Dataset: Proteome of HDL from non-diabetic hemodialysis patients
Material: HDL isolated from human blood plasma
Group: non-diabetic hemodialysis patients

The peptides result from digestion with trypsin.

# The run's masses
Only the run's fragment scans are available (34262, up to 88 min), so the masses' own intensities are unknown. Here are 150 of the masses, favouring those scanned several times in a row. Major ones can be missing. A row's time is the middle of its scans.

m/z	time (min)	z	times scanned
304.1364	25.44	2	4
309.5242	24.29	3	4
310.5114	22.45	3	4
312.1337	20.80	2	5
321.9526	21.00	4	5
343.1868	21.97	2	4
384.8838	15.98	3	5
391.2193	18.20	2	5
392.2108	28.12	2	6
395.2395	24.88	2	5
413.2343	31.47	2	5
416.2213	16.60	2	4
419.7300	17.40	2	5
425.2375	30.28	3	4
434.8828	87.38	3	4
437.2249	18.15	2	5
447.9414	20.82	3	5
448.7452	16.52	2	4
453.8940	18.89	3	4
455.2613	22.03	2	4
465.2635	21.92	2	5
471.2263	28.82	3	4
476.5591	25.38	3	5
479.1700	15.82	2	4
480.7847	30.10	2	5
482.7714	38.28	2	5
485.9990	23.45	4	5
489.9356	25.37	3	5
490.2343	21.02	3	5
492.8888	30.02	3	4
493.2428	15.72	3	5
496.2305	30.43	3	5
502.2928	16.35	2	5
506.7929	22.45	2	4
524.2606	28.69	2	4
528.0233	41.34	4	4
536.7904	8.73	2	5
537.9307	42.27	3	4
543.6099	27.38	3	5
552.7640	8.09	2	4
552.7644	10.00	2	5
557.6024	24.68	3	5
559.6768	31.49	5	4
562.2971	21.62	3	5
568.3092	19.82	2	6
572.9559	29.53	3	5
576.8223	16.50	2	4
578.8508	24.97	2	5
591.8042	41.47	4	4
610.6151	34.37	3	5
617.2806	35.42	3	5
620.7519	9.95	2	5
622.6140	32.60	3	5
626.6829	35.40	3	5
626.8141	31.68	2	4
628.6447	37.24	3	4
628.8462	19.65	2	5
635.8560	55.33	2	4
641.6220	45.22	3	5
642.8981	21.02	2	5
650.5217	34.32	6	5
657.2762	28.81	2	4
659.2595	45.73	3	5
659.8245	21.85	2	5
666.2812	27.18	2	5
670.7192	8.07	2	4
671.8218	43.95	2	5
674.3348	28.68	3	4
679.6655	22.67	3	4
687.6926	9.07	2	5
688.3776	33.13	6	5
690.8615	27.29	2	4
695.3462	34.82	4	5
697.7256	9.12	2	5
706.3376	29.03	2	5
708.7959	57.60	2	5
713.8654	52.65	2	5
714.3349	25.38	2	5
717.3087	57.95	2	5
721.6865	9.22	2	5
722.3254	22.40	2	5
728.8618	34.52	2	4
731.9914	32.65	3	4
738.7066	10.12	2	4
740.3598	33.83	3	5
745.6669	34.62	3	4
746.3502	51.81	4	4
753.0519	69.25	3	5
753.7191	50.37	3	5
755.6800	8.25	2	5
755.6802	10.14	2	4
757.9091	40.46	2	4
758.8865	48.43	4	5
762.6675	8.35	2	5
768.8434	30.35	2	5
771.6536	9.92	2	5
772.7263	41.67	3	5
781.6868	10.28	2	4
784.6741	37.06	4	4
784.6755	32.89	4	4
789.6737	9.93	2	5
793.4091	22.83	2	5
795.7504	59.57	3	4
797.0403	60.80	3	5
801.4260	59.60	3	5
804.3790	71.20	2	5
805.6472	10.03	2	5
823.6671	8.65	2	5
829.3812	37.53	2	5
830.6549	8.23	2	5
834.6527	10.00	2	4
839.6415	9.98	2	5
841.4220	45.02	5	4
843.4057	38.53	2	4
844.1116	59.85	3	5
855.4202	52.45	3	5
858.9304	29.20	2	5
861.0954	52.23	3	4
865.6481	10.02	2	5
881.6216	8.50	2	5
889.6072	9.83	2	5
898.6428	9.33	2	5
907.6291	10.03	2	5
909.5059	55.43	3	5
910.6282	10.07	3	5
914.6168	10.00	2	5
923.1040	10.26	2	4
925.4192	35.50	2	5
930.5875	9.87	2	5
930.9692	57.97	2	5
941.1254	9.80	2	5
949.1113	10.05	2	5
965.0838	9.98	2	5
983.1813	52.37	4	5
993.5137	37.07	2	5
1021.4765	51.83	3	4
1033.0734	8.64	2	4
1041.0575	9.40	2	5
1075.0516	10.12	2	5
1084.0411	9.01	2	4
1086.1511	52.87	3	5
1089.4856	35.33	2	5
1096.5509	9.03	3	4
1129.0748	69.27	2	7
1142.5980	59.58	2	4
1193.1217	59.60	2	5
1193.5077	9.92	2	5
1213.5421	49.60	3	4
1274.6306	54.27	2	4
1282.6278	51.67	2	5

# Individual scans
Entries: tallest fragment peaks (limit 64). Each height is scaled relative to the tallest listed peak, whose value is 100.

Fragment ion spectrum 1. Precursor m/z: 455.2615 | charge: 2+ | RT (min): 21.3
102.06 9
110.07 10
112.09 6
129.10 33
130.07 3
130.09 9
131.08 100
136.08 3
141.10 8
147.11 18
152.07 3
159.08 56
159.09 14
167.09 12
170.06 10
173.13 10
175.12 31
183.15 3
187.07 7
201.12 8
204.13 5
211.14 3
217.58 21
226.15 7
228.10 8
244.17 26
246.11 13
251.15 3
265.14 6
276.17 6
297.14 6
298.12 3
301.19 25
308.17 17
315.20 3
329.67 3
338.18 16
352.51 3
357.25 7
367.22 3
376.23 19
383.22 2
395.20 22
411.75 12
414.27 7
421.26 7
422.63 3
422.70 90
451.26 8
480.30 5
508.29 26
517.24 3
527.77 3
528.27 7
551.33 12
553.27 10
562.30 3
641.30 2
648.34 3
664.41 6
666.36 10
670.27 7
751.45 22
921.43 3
Assigned peaks:
a2 131.08
b2 159.08
y1-H2O 129.10
y2 244.17
internal SLH[Carbamidomethyl]L 508.29
internal SLH[Carbamidomethyl] 395.20
y6 751.45
y6^2 376.23
y1 147.11
internal LH[Carbamidomethyl] 308.17
b3 246.11
y4 551.33
y7^2 411.75
b5 553.27
internal SL-CO 173.13
immonium H 110.07
b6 666.36
y1-NH3 130.09
b3-H2O 228.10
internal SL 201.12
internal LH[Carbamidomethyl]L 421.26
y3 357.25
y2-H2O 226.15
y5 664.41
y4^2 276.17
y6-H2O^2 367.22
internal LP-CO 183.15
b6-H2O 648.34
internal LP 211.14
Matches:
#1 SASLH[Carbamidomethyl]LPK | fairly high
Protein: Alpha-1-antitrypsin (SERPINA1, P01009)

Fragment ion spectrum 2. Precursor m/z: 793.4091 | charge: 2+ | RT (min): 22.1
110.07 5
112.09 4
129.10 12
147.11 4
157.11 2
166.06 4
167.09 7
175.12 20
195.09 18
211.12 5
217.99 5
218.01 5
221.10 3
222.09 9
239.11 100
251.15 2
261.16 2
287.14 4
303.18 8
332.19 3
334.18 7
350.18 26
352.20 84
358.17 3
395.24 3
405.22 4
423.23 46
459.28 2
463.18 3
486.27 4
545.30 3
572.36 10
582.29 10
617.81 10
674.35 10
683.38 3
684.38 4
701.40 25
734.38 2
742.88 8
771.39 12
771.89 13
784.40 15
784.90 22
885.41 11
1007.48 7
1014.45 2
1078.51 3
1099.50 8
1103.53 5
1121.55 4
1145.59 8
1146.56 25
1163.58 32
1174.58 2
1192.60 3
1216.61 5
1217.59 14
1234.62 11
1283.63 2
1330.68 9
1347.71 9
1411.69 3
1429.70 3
Assigned peaks:
b2 239.11
b3 352.20
b4 423.23
y9 1163.58
y9-NH3 1146.56
y5 701.40
precursor-NH3^2 784.90
y1 175.12
precursor-H2O^2 784.40
y10-NH3 1217.59
y10 1234.62
b8 885.41
y11^2 674.35
y10^2 617.81
y4 572.36
y9^2 582.29
y11-NH3 1330.68
y11 1347.71
y12^2 742.88
y2 303.18
b3-H2O 334.18
immonium H 110.07
y10-H2O 1216.61
a2 211.12
immonium R-NH3 112.09
y5-NH3 684.38
b4-H2O 405.22
b12 1411.69
a4 395.24
b2-H2O 221.10
internal PYSD 463.18
y1-H2O 157.11
internal HL 251.15
b11 1283.63
y3 459.28
b9 1014.45
y12-NH3^2 734.38
Matches:
#1 THLAPYSDELRQR | high
Protein: Apolipoprotein A-I (APOA1, P02647)

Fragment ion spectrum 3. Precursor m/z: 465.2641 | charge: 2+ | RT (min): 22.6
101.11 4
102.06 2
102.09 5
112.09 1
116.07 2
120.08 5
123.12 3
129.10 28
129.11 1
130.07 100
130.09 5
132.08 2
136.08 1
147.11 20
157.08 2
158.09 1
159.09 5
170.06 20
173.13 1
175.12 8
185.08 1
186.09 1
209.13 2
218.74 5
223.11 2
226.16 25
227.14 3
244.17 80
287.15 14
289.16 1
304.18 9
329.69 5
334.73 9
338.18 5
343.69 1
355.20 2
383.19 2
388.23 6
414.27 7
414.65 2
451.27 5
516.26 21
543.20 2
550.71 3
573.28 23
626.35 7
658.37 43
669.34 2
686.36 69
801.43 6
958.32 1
Assigned peaks:
y2 244.17
b6 686.36
a6 658.37
y1-H2O 129.10
y2-H2O 226.16
b5 573.28
b4 516.26
y1 147.11
b2-NH3 287.15
b2 304.18
y6 626.35
y4 414.27
immonium F 120.08
y1-NH3 130.09
immonium K 101.11
y2-NH3 227.14
internal PDGL 383.19
b6-NH3 669.34
immonium R-NH3 112.09
immonium R 129.11
b6^2 343.69
Matches:
#1 FRPDGLPK | high
Protein: Serum amyloid A-4 protein (SAA4, P35542)

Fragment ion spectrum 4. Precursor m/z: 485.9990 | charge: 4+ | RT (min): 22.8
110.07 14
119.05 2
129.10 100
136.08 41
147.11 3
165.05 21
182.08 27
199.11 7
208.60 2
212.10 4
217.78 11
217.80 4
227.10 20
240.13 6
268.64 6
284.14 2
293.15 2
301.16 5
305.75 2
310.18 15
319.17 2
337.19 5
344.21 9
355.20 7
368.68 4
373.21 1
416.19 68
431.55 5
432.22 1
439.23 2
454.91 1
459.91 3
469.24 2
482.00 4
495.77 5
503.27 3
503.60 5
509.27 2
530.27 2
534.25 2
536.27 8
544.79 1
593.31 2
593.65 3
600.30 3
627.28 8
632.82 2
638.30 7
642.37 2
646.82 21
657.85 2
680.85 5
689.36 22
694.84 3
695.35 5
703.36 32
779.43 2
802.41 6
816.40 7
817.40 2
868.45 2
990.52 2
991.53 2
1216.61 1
Assigned peaks:
b4 416.19
immonium Y 136.08
b13^2 703.36
y1 182.08
y6-NH3 689.36
b12^2 646.82
internal PE 227.10
y2 310.18
immonium H 110.07
y4 536.27
b6 627.28
internal PEK 355.20
internal PE-CO 199.11
b15^2 816.40
b12-NH3^2 638.30
y4^2 268.64
b3 301.16
internal PEK-H2O 337.19
b12^3 431.55
internal PN 212.10
b13-NH3^2 694.84
y3 439.23
y11^2 657.85
b13^3 469.24
b4^2 208.60
y2-NH3 293.15
b9^2 534.25
y13^3 509.27
b3-NH3 284.14
Matches:
#1 SGRDPNHFRPAGLPEKY | high
Protein: Serum amyloid A-2 protein (SAA2, P0DJI9)

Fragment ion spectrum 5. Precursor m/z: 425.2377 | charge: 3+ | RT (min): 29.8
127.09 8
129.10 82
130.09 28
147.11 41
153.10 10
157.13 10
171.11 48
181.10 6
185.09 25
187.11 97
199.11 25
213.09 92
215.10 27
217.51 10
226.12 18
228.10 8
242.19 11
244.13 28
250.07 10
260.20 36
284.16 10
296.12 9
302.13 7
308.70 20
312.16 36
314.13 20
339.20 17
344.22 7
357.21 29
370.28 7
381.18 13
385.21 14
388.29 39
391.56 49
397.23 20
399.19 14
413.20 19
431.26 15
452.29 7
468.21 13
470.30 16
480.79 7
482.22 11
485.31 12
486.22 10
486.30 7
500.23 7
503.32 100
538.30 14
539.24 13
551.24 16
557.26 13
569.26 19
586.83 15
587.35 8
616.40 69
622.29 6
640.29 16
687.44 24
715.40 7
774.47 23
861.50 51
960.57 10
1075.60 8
Assigned peaks:
y4 503.32
internal VS 187.11
internal PD 213.09
y1-H2O 129.10
y5 616.40
y8 861.50
y11^3 391.56
a2 171.11
y1 147.11
y3 388.29
y2 260.20
internal PDV 312.16
internal LDK 357.21
y1-NH3 130.09
internal DK 244.13
internal DV 215.10
internal PD-CO 185.09
b2 199.11
y6 687.44
y7 774.47
b3 314.13
y5^2 308.70
b4 413.20
b6-H2O 569.26
internal LDKL 470.30
b7-H2O 640.29
y11^2 586.83
y8^2 431.26
a4 385.21
internal PDVS 399.19
y10^2 538.30
internal PDVSSA 557.26
y4-H2O 485.31
y2-H2O 242.19
b5-H2O 482.22
y9 960.57
internal PDVSS 486.22
b3-H2O 296.12
y10 1075.60
y9^2 480.79
y3-H2O 370.28
y6^2 344.22
b5 500.23
internal DVS 302.13
b2-H2O 181.10
Matches:
#1 TPDVSSALDKLK | high
Protein: Apolipoprotein C-I (APOC1, P02654)

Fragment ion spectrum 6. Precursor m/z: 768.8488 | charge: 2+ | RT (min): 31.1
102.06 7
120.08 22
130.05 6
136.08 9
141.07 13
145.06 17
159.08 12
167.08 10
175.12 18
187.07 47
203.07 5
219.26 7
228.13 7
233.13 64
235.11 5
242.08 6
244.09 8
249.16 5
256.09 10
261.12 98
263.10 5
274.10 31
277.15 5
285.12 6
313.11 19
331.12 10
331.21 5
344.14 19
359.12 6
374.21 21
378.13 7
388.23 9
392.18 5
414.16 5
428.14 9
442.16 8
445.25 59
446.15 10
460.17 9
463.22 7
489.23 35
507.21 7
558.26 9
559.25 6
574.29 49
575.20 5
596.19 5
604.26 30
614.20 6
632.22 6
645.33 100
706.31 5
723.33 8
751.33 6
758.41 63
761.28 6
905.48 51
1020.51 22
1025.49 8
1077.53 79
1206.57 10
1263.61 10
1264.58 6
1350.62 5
Assigned peaks:
y7 645.33
y11 1077.53
y8 758.41
y5 445.25
y9 905.48
y6 574.29
b2 187.07
b3 274.10
immonium F 120.08
y10 1020.51
b4-H2O 313.11
y1 175.12
internal SG 145.06
a2 159.08
b3-H2O 256.09
y12 1206.57
b4 331.12
y4 388.23
b5 460.17
b5-H2O 442.16
internal GEG 244.09
immonium E 102.06
b7-H2O 614.20
b8-H2O 761.28
b7 632.22
internal GEGD 359.12
y3 331.21
internal DF 263.10
y14 1350.62
internal DF-CO 235.11
internal DS 203.07
Matches:
#1 ADSGEGDFLAEGGGVR | high
Protein: Fibrinogen alpha chain (FGA, P02671)

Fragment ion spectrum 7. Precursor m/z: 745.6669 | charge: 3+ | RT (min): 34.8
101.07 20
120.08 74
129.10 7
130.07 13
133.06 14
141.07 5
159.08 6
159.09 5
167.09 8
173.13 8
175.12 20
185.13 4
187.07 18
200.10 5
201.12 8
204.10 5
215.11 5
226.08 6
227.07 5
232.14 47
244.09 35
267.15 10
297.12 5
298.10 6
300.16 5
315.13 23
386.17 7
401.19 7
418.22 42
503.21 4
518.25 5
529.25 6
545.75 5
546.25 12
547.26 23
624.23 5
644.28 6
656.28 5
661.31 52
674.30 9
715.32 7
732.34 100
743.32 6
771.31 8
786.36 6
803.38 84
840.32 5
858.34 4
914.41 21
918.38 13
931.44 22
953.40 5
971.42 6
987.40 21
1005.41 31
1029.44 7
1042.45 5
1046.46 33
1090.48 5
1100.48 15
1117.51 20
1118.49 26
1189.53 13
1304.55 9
Assigned peaks:
y6 732.34
y7 803.38
immonium F 120.08
y5 661.31
y2 232.14
y3 418.22
internal DQ 244.09
y9 1046.46
b9 1005.41
b10 1118.49
internal ADQ 315.13
y4 547.26
y8 931.44
b9-H2O 987.40
y8-NH3 914.41
y1 175.12
immonium Q 101.07
y10 1117.51
internal AD 187.07
b10-H2O 1100.48
b8 918.38
b11 1189.53
b4 546.25
a2 267.15
b6 674.30
b12 1304.55
internal SL 201.12
internal SL-CO 173.13
y6-NH3 715.32
y9-NH3 1029.44
internal ADQA 386.17
y3-NH3 401.19
y7-NH3 786.36
internal AD-CO 159.08
y5-NH3 644.28
y4-H2O 529.25
b14-H2O^2 743.32
immonium W 159.09
a4 518.25
internal QA 200.10
internal LAD 300.16
y2-NH3 215.11
b9^2 503.21
internal LA 185.13
Matches:
#1 FFGH[Carbamidomethyl]GAEDSLADQAANEWGR | very low
#2 [Carbamidomethyl]-FFGHGAEDSLADQAANEWGR | very low
Protein: Serum amyloid A-1 protein (SAA1, P0DJI8), if the peptide is right

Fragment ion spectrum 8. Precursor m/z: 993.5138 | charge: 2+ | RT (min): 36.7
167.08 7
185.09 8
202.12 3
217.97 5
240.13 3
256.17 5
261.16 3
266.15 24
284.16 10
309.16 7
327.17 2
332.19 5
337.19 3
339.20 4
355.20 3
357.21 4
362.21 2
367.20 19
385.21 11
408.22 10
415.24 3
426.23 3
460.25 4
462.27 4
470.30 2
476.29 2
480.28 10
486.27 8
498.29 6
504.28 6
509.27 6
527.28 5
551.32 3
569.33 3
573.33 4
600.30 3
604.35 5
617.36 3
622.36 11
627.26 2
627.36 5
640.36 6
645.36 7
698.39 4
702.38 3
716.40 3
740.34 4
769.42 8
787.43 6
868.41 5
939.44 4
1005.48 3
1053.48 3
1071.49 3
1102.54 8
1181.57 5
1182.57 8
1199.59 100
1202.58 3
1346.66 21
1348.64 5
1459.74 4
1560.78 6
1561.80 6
Assigned peaks:
y11 1199.59
internal PSV-H2O 266.15
y12 1346.66
internal PSVT 385.21
b7-H2O 622.36
b5-H2O 408.22
internal PSV 284.16
b8-H2O 769.42
y11-NH3 1182.57
internal PS 185.09
y10 1102.54
internal PS-H2O 167.08
internal PSVTLF 645.36
b4-H2O 309.16
b8 787.43
b7 640.36
internal PSVTL 498.29
b6-H2O 509.27
y14 1560.78
b6 527.28
y3 332.19
y11-H2O 1181.57
y4 460.25
y13 1459.74
y5 573.33
y11^2 600.30
y9 1005.48
b5 426.23
b3 240.13
y2 261.16
y6 702.38
internal APSV 355.20
b4 327.17
internal PPSSEE 627.26
internal TLF 362.21
Matches:
#1 AAPSVTLFPPSSEELQANK | high
Protein: Immunoglobulin lambda constant 2 (IGLC2, P0DOY2) (or a close relative)

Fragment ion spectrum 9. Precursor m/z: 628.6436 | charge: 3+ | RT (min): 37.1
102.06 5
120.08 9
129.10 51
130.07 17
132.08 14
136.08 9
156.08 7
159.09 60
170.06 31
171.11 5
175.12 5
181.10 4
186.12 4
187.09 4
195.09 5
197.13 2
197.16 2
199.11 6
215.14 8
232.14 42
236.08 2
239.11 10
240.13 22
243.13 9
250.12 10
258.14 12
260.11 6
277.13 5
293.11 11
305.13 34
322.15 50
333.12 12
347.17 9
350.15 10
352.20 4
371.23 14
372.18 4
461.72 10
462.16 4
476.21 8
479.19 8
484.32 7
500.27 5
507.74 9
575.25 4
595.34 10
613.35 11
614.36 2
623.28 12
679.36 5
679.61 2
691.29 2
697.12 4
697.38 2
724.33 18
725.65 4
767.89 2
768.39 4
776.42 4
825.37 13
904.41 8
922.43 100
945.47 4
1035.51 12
Assigned peaks:
y8 922.43
immonium W 159.09
a2 322.15
y2 232.14
internal EK-H2O 240.13
y6 724.33
internal IEK 371.23
y7 825.37
internal EK 258.14
y9 1035.51
y5 623.28
internal YE 293.11
b2 350.15
y8^2 461.72
immonium F 120.08
internal EI 243.13
y3 347.17
immonium Y 136.08
y4 476.21
internal EI-CO 215.14
b3 479.19
y8-H2O 904.41
internal IEKI 484.32
internal PT 199.11
internal PT-CO 171.11
immonium E 102.06
y1 175.12
internal EIEK 500.27
b7-NH3 945.47
internal EIE 372.18
internal PT-H2O 181.10
y13^2 M+1 768.39
y13^2 767.89
internal PTTFEN[Deamidated] 691.29
Matches:
#1 WYEIEKIPTTFEN[Deamidated]GR | high
Protein: Apolipoprotein D (APOD, P05090)

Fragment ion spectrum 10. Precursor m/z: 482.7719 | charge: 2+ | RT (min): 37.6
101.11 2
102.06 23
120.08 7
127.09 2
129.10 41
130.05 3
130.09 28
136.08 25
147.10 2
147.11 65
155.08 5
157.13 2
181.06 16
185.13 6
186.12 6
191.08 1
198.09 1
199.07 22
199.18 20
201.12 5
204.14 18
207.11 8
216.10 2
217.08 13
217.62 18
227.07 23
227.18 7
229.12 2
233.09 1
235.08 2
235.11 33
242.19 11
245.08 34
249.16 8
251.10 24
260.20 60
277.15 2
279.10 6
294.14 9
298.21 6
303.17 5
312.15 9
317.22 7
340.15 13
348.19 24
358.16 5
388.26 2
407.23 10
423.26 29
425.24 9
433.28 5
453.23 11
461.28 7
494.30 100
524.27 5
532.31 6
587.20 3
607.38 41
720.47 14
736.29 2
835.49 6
Assigned peaks:
y4 494.30
y1 147.11
y2 260.20
y1-H2O 129.10
y5 607.38
b2 245.08
internal AY 235.11
y3 423.26
y1-NH3 130.09
immonium Y 136.08
internal IAY 348.19
b2-H2O 227.07
a1 102.06
internal LI-CO 199.18
y6 720.47
b3-H2O 340.15
a2 217.08
b4-H2O 453.23
y2-H2O 242.19
internal YL-CO 249.16
internal AY-CO 207.11
internal LIAY 461.28
internal LI 227.18
internal LIA 298.21
internal IA 185.13
y7 835.49
internal DL-CO 201.12
b3 358.16
b5-H2O 524.27
internal YL 277.15
internal IA-CO 157.13
immonium K 101.11
internal DL 229.12
Matches:
#1 EDLIAYLK | high
Protein: Cytochrome c (CYCS, P62894, Bos taurus), a common contaminant

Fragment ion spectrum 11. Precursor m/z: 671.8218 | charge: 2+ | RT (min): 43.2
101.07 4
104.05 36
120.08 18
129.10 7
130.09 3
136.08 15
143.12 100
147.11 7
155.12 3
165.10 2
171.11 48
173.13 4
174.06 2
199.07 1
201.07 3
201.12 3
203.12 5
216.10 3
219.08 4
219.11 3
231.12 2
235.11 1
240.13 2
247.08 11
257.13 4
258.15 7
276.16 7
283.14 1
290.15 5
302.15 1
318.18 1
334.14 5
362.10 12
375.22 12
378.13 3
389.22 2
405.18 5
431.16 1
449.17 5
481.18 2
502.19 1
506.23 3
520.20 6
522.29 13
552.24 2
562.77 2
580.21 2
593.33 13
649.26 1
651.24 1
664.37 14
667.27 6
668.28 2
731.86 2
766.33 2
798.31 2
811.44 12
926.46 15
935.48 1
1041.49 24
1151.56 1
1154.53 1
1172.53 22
Assigned peaks:
a2 143.12
b2 171.11
immonium M 104.05
y9 1041.49
y10 1172.53
immonium F 120.08
y8 926.46
y6 664.37
y5 593.33
y4 522.29
internal MDD 362.10
y7 811.44
y3 375.22
internal MD 247.08
y2-H2O 258.15
y2 276.16
y1-H2O 129.10
y1 147.11
internal VM-CO 203.12
internal DDFA 449.17
internal DFAA 405.18
internal DFA 334.14
internal FAA 290.15
internal MD-CO 219.08
internal FA 219.11
y1-NH3 130.09
internal DDF 378.13
internal VM 231.12
internal AAFV 389.22
internal AFV 318.18
y10-H2O 1154.53
b3 302.15
Matches:
#1 AVMDDFAAFVEK | high
Protein: Albumin (ALB, P02768)

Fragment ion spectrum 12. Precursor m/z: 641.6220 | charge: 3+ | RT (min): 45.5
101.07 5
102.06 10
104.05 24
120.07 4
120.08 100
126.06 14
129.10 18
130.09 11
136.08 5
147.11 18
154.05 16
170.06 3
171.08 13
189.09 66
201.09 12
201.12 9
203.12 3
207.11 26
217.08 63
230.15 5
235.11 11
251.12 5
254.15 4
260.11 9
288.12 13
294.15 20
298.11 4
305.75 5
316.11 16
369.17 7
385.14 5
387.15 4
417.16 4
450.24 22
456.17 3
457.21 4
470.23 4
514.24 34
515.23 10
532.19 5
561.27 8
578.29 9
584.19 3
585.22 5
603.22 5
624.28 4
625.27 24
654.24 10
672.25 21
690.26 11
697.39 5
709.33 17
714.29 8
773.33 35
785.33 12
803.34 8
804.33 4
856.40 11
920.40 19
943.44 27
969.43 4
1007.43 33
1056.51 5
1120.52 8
Assigned peaks:
immonium F 120.08
a2 189.09
b2 217.08
y6 773.33
y8 1007.43
y8-CH4SO 943.44
internal SF-CO 207.11
immonium M 104.05
y5-NH3 625.27
y4-CH4SO 450.24
b7-H2O 672.25
y2 294.15
y7 920.40
y1-H2O 129.10
y1 147.11
y6-CH4SO 709.33
internal AED 316.11
b3 288.12
internal EA 201.09
b8-H2O 785.33
y1-NH3 130.09
internal SF 235.11
b7 690.26
immonium E 102.06
internal SL 201.12
y5-CH4SO 578.29
internal MQ 260.11
y9 1120.52
b8 803.34
immonium Y 136.08
y2-CH4SO 230.15
b5 532.19
b6 603.22
immonium Q 101.07
b6-H2O 585.22
internal AEDA 387.15
b4 417.16
internal AED-H2O 298.11
y3 457.21
Matches:
#1 SEAEDASLLSFMQGYM[Oxidation]K | high
Protein: Apolipoprotein C-III (APOC3, P02656)

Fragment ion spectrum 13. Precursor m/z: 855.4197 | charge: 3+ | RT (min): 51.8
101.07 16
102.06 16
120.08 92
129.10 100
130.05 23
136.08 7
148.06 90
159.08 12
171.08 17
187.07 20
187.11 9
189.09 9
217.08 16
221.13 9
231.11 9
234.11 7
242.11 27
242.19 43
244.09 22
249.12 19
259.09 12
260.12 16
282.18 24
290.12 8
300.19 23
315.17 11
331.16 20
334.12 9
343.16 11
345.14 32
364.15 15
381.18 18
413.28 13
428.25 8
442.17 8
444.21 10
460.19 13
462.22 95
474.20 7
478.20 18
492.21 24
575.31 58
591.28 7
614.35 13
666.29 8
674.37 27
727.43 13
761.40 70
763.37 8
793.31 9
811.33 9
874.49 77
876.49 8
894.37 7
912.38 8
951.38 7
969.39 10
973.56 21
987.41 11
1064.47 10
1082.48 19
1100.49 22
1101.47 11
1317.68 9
Assigned peaks:
y4 462.22
immonium F 120.08
y1 148.06
y8 874.49
y7 761.40
y5 575.31
internal LK 242.19
internal TDQ 345.14
b3-H2O 242.11
y6 674.37
internal FTDQ 492.21
internal VLS-H2O 282.18
y1-H2O 130.05
internal VLS 300.19
b11 1100.49
internal DQ 244.09
y9 973.56
b4 331.16
internal GE 187.07
internal FT 249.12
b11-H2O 1082.48
b5 478.20
b2-H2O 171.08
immonium Q 101.07
b3 260.12
internal TD 217.08
immonium E 102.06
internal FTD 364.15
internal LSVL 413.28
b5-H2O 460.19
internal TG 159.08
y2-H2O 259.09
internal KGE 315.17
b10 987.41
internal DQV 343.16
b10-H2O 969.39
y4-H2O 444.21
y3 334.12
b2 189.09
internal FT-CO 221.13
internal SV 187.11
internal FT-H2O 231.11
y12 1317.68
b8-H2O 811.33
b9-H2O 912.38
internal AAM[Oxidation] 290.12
internal QVLS 428.25
immonium Y 136.08
Matches:
#1 STAAM[Oxidation]STYTGIFTDQVLSVLKGEE | high
Protein: Apolipoprotein C-II (APOC2, P02655)

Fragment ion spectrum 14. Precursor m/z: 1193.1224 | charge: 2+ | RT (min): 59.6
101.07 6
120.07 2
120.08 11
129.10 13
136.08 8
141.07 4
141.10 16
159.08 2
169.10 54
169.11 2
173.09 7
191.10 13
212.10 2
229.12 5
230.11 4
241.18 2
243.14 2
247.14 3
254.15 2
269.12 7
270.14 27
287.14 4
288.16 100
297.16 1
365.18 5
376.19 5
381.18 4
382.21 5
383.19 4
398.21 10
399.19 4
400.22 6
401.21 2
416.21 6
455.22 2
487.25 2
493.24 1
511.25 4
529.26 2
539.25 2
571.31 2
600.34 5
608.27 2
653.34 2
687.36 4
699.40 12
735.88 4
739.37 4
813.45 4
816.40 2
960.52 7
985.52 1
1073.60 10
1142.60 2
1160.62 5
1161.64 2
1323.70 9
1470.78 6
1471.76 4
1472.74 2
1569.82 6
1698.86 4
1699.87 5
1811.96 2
Assigned peaks:
y3 288.16
internal PA 169.10
y3-H2O 270.14
internal PA-CO 141.10
y2 191.10
b7 699.40
immonium F 120.08
b10 1073.60
y4-H2O 398.21
b12 1323.70
immonium Y 136.08
internal GTQ-H2O 269.12
b9 960.52
y2-H2O 173.09
internal LGTQ 400.22
b14 1569.82
y4 416.21
immonium Q 101.07
b6 600.34
internal VE 229.12
b11 1160.62
internal FVE 376.19
b15 M+1 1699.87
b8 813.45
internal GTQ 287.14
internal TQ 230.11
y7 687.36
y4-NH3 399.19
b13^2 735.88
internal GT-H2O 141.07
b15 1698.86
internal FV 247.14
b12-H2O^2 653.34
internal YFVE 539.25
y1 120.07
b16 1811.96
internal EL 243.14
b5 487.25
y8 816.40
internal TQ-H2O 212.10
internal GT 159.08
b18^2 985.52
internal QPA 297.16
Matches:
#1 KAGTELVNFLSYFVELGTQPAT | high
Protein: Apolipoprotein A-II (APOA2, P02652)

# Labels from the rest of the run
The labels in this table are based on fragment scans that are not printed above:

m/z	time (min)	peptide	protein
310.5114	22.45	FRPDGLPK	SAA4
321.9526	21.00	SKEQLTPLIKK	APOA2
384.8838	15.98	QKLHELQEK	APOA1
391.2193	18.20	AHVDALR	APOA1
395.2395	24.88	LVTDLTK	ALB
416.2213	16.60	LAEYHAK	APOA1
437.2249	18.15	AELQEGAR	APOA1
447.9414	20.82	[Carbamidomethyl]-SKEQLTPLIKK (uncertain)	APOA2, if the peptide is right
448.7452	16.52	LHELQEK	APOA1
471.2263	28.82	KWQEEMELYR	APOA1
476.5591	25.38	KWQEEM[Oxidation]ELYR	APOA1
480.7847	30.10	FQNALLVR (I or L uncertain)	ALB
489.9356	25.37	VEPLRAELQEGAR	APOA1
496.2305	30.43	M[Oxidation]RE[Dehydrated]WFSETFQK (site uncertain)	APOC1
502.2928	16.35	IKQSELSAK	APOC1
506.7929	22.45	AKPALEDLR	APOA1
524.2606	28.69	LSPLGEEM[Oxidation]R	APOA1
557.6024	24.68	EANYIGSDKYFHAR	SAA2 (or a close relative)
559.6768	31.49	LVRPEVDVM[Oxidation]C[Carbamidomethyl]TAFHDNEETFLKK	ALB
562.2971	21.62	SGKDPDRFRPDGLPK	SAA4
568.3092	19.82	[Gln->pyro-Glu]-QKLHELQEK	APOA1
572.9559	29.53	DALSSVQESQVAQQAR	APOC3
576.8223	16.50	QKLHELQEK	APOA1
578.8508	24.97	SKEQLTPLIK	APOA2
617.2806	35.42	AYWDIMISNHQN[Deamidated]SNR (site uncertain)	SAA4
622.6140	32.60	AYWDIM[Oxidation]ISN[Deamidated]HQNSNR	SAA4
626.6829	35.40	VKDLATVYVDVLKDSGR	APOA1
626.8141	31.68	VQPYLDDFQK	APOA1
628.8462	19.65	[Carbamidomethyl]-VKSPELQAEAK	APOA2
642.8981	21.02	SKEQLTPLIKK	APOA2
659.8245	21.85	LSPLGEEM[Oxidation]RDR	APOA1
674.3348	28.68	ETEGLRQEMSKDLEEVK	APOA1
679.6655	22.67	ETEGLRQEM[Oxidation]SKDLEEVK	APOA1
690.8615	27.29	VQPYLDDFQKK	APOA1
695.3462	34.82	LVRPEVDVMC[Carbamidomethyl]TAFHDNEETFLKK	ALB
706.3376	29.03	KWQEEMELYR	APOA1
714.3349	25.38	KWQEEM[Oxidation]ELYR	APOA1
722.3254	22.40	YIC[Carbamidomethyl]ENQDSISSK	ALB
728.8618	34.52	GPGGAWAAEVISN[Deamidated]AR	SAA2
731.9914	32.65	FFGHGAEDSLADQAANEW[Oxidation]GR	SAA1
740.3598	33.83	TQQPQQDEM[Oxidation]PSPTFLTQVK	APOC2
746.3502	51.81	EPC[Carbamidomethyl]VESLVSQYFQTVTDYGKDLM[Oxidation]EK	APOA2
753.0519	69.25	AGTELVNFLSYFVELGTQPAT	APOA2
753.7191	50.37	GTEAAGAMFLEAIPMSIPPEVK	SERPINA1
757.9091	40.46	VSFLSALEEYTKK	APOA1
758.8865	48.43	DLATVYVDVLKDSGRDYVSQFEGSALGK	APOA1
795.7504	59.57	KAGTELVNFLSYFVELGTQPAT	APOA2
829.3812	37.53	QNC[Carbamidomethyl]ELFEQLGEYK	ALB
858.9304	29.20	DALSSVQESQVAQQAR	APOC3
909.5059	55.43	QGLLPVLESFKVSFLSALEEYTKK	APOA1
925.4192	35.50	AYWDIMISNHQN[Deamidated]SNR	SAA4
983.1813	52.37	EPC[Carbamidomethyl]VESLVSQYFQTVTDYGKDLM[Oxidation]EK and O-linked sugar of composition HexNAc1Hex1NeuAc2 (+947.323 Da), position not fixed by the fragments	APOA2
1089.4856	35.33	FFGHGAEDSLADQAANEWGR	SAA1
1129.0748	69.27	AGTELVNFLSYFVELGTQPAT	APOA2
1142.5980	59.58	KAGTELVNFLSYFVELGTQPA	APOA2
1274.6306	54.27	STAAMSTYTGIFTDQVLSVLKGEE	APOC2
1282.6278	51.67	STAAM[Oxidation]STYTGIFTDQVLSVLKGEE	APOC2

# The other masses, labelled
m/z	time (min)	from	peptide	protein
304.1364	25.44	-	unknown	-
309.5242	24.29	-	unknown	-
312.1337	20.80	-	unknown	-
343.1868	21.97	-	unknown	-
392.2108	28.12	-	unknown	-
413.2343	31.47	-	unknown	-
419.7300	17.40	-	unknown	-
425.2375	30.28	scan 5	TPDVSSALDKLK	APOC1
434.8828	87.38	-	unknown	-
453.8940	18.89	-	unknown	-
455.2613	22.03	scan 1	SASLH[Carbamidomethyl]LPK	SERPINA1
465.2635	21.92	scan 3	FRPDGLPK	SAA4
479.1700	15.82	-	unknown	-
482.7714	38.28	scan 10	EDLIAYLK	CYCS of Bos taurus, a contaminant
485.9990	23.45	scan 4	SGRDPNHFRPAGLPEKY	SAA2
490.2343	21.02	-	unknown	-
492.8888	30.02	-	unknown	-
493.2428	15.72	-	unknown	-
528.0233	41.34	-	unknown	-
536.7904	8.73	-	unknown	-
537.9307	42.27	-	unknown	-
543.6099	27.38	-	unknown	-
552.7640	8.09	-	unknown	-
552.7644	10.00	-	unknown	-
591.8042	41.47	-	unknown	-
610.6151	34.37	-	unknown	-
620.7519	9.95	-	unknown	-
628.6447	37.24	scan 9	WYEIEKIPTTFEN[Deamidated]GR	APOD
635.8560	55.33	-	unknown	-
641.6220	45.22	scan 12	SEAEDASLLSFMQGYM[Oxidation]K	APOC3
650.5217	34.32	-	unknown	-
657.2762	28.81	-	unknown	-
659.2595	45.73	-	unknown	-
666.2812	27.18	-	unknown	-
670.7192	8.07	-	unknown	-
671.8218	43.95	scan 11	AVMDDFAAFVEK	ALB
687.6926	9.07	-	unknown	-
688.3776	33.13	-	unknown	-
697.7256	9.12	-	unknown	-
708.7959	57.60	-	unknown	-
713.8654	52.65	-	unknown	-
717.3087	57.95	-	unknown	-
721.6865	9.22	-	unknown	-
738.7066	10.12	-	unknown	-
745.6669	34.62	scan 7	FFGH[Carbamidomethyl]GAEDSLADQAANEWGR (only a guess)	SAA1, if the peptide is right
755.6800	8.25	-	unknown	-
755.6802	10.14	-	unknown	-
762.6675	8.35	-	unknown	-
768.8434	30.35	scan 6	ADSGEGDFLAEGGGVR	FGA
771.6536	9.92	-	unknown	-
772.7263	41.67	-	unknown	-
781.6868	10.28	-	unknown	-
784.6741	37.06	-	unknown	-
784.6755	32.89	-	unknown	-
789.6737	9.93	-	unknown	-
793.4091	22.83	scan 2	THLAPYSDELRQR	APOA1
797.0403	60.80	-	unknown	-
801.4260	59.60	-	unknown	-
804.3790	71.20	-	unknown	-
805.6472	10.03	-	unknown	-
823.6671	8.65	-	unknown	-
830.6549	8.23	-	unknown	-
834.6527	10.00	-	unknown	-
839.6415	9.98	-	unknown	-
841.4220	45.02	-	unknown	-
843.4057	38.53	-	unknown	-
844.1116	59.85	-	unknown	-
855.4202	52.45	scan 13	STAAM[Oxidation]STYTGIFTDQVLSVLKGEE	APOC2
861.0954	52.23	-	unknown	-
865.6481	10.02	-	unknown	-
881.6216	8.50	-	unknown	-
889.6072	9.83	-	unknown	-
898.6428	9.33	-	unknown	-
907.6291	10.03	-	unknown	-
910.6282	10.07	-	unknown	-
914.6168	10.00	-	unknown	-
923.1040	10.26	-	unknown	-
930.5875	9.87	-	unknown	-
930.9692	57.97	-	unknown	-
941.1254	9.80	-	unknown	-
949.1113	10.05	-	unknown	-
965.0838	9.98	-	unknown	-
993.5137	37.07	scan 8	AAPSVTLFPPSSEELQANK	IGLC2 (or a close relative)
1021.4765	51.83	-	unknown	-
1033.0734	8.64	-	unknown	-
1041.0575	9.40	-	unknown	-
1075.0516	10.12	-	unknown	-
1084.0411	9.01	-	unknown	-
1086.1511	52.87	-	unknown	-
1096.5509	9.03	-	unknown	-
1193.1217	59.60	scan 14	KAGTELVNFLSYFVELGTQPAT	APOA2
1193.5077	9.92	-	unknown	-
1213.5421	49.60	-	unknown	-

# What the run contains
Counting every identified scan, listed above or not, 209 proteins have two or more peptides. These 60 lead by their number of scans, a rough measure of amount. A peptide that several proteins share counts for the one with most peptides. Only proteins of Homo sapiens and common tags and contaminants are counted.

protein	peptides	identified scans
Apolipoprotein A-I (APOA1, P02647)	117	1664
Albumin (ALB, P02768)	99	589
Apolipoprotein B-100 (APOB, P04114)	253	404
Apolipoprotein A-II (APOA2, P02652)	48	335
Serum amyloid A-2 protein (SAA2, P0DJI9)	29	209
Serum amyloid A-1 protein (SAA1, P0DJI8)	10	184
Apolipoprotein C-I (APOC1, P02654)	21	156
Apolipoprotein C-III (APOC3, P02656)	22	135
Alpha-1-antitrypsin (SERPINA1, P01009)	38	132
Apolipoprotein E (APOE, P02649)	37	129
Apolipoprotein A-IV (APOA4, P06727)	49	118
Serum amyloid A-4 protein (SAA4, P35542)	21	117
Apolipoprotein D (APOD, P05090)	20	107
Apolipoprotein C-II (APOC2, P02655)	18	96
Serum paraoxonase/arylesterase 1 (PON1, P27169)	26	90
Filamin-A (FLNA, P21333)	72	87
Complement C3 (C3, P01024)	65	83
Cytochrome c (CYCS, P62894, Bos taurus), a common contaminant	23	79
Talin-1 (TLN1, Q9Y490)	58	69
Complement C4-A (C4A, P0C0L4)	48	63
Actin, cytoplasmic 2 (ACTG1, P63261)	26	56
Myosin-9 (MYH9, P35579)	43	53
Vitamin D-binding protein (GC, P02774)	27	48
Fibrinogen alpha chain (FGA, P02671)	30	46
Keratin, type II cytoskeletal 1 (KRT1, P04264), a common contaminant	35	45
Immunoglobulin heavy constant alpha 1 (IGHA1, P01876)	16	45
Immunoglobulin gamma-1 heavy chain (P0DOX5) (or a close relative)	16	40
Apolipoprotein M (APOM, O95445)	13	38
Keratin, type I cytoskeletal 10 (KRT10, P13645), a common contaminant	25	35
Serotransferrin (TF, P02787)	24	32
Trypsin (P00761, Sus scrofa), a common contaminant	10	32
Keratin, type I cytoskeletal 9 (KRT9, P35527), a common contaminant	21	30
Protein AMBP (AMBP, P02760)	18	30
Integrin alpha-IIb (ITGA2B, P08514)	22	28
Haptoglobin (HP, P00738)	19	28
Clusterin (CLU, P10909)	18	28
Apolipoprotein(a) (LPA, P08519)	18	28
Phospholipid transfer protein (PLTP, P55058)	16	28
Retinol-binding protein 4 (RBP4, P02753)	12	27
Fibrinogen beta chain (FGB, P02675)	24	26
Alpha-2-HS-glycoprotein (AHSG, P02765)	12	23
Immunoglobulin kappa constant (IGKC, P01834)	9	23
Beta-2-glycoprotein 1 (APOH, P02749)	13	22
Fibrinogen gamma chain (FGG, P02679)	14	21
Vinculin (VCL, P18206)	19	20
Thrombospondin-1 (THBS1, P07996)	18	19
Apolipoprotein C-IV (APOC4, P55056)	9	19
Immunoglobulin lambda-1 light chain (P0DOX8) (or a close relative)	7	19
Gelsolin (GSN, P06396)	15	18
Pigment epithelium-derived factor (SERPINF1, P36955)	15	18
Apolipoprotein L1 (APOL1, O14791)	13	18
Pulmonary surfactant-associated protein B (SFTPB, P07988)	12	18
Leucine-rich alpha-2-glycoprotein (LRG1, P02750)	11	18
Alpha-actinin-1 (ACTN1, P12814)	16	17
Integrin beta-3 (ITGB3, P05106)	14	17
Alpha-1-antichymotrypsin (SERPINA3, P01011)	14	16
Immunoglobulin heavy constant gamma 2 (IGHG2, P01859)	11	16
Apolipoprotein F (APOF, Q13790)	6	16
Tubulin beta-1 chain (TUBB1, Q9H4B7)	13	15
Tubulin alpha-4A chain (TUBA4A, P68366)	11	15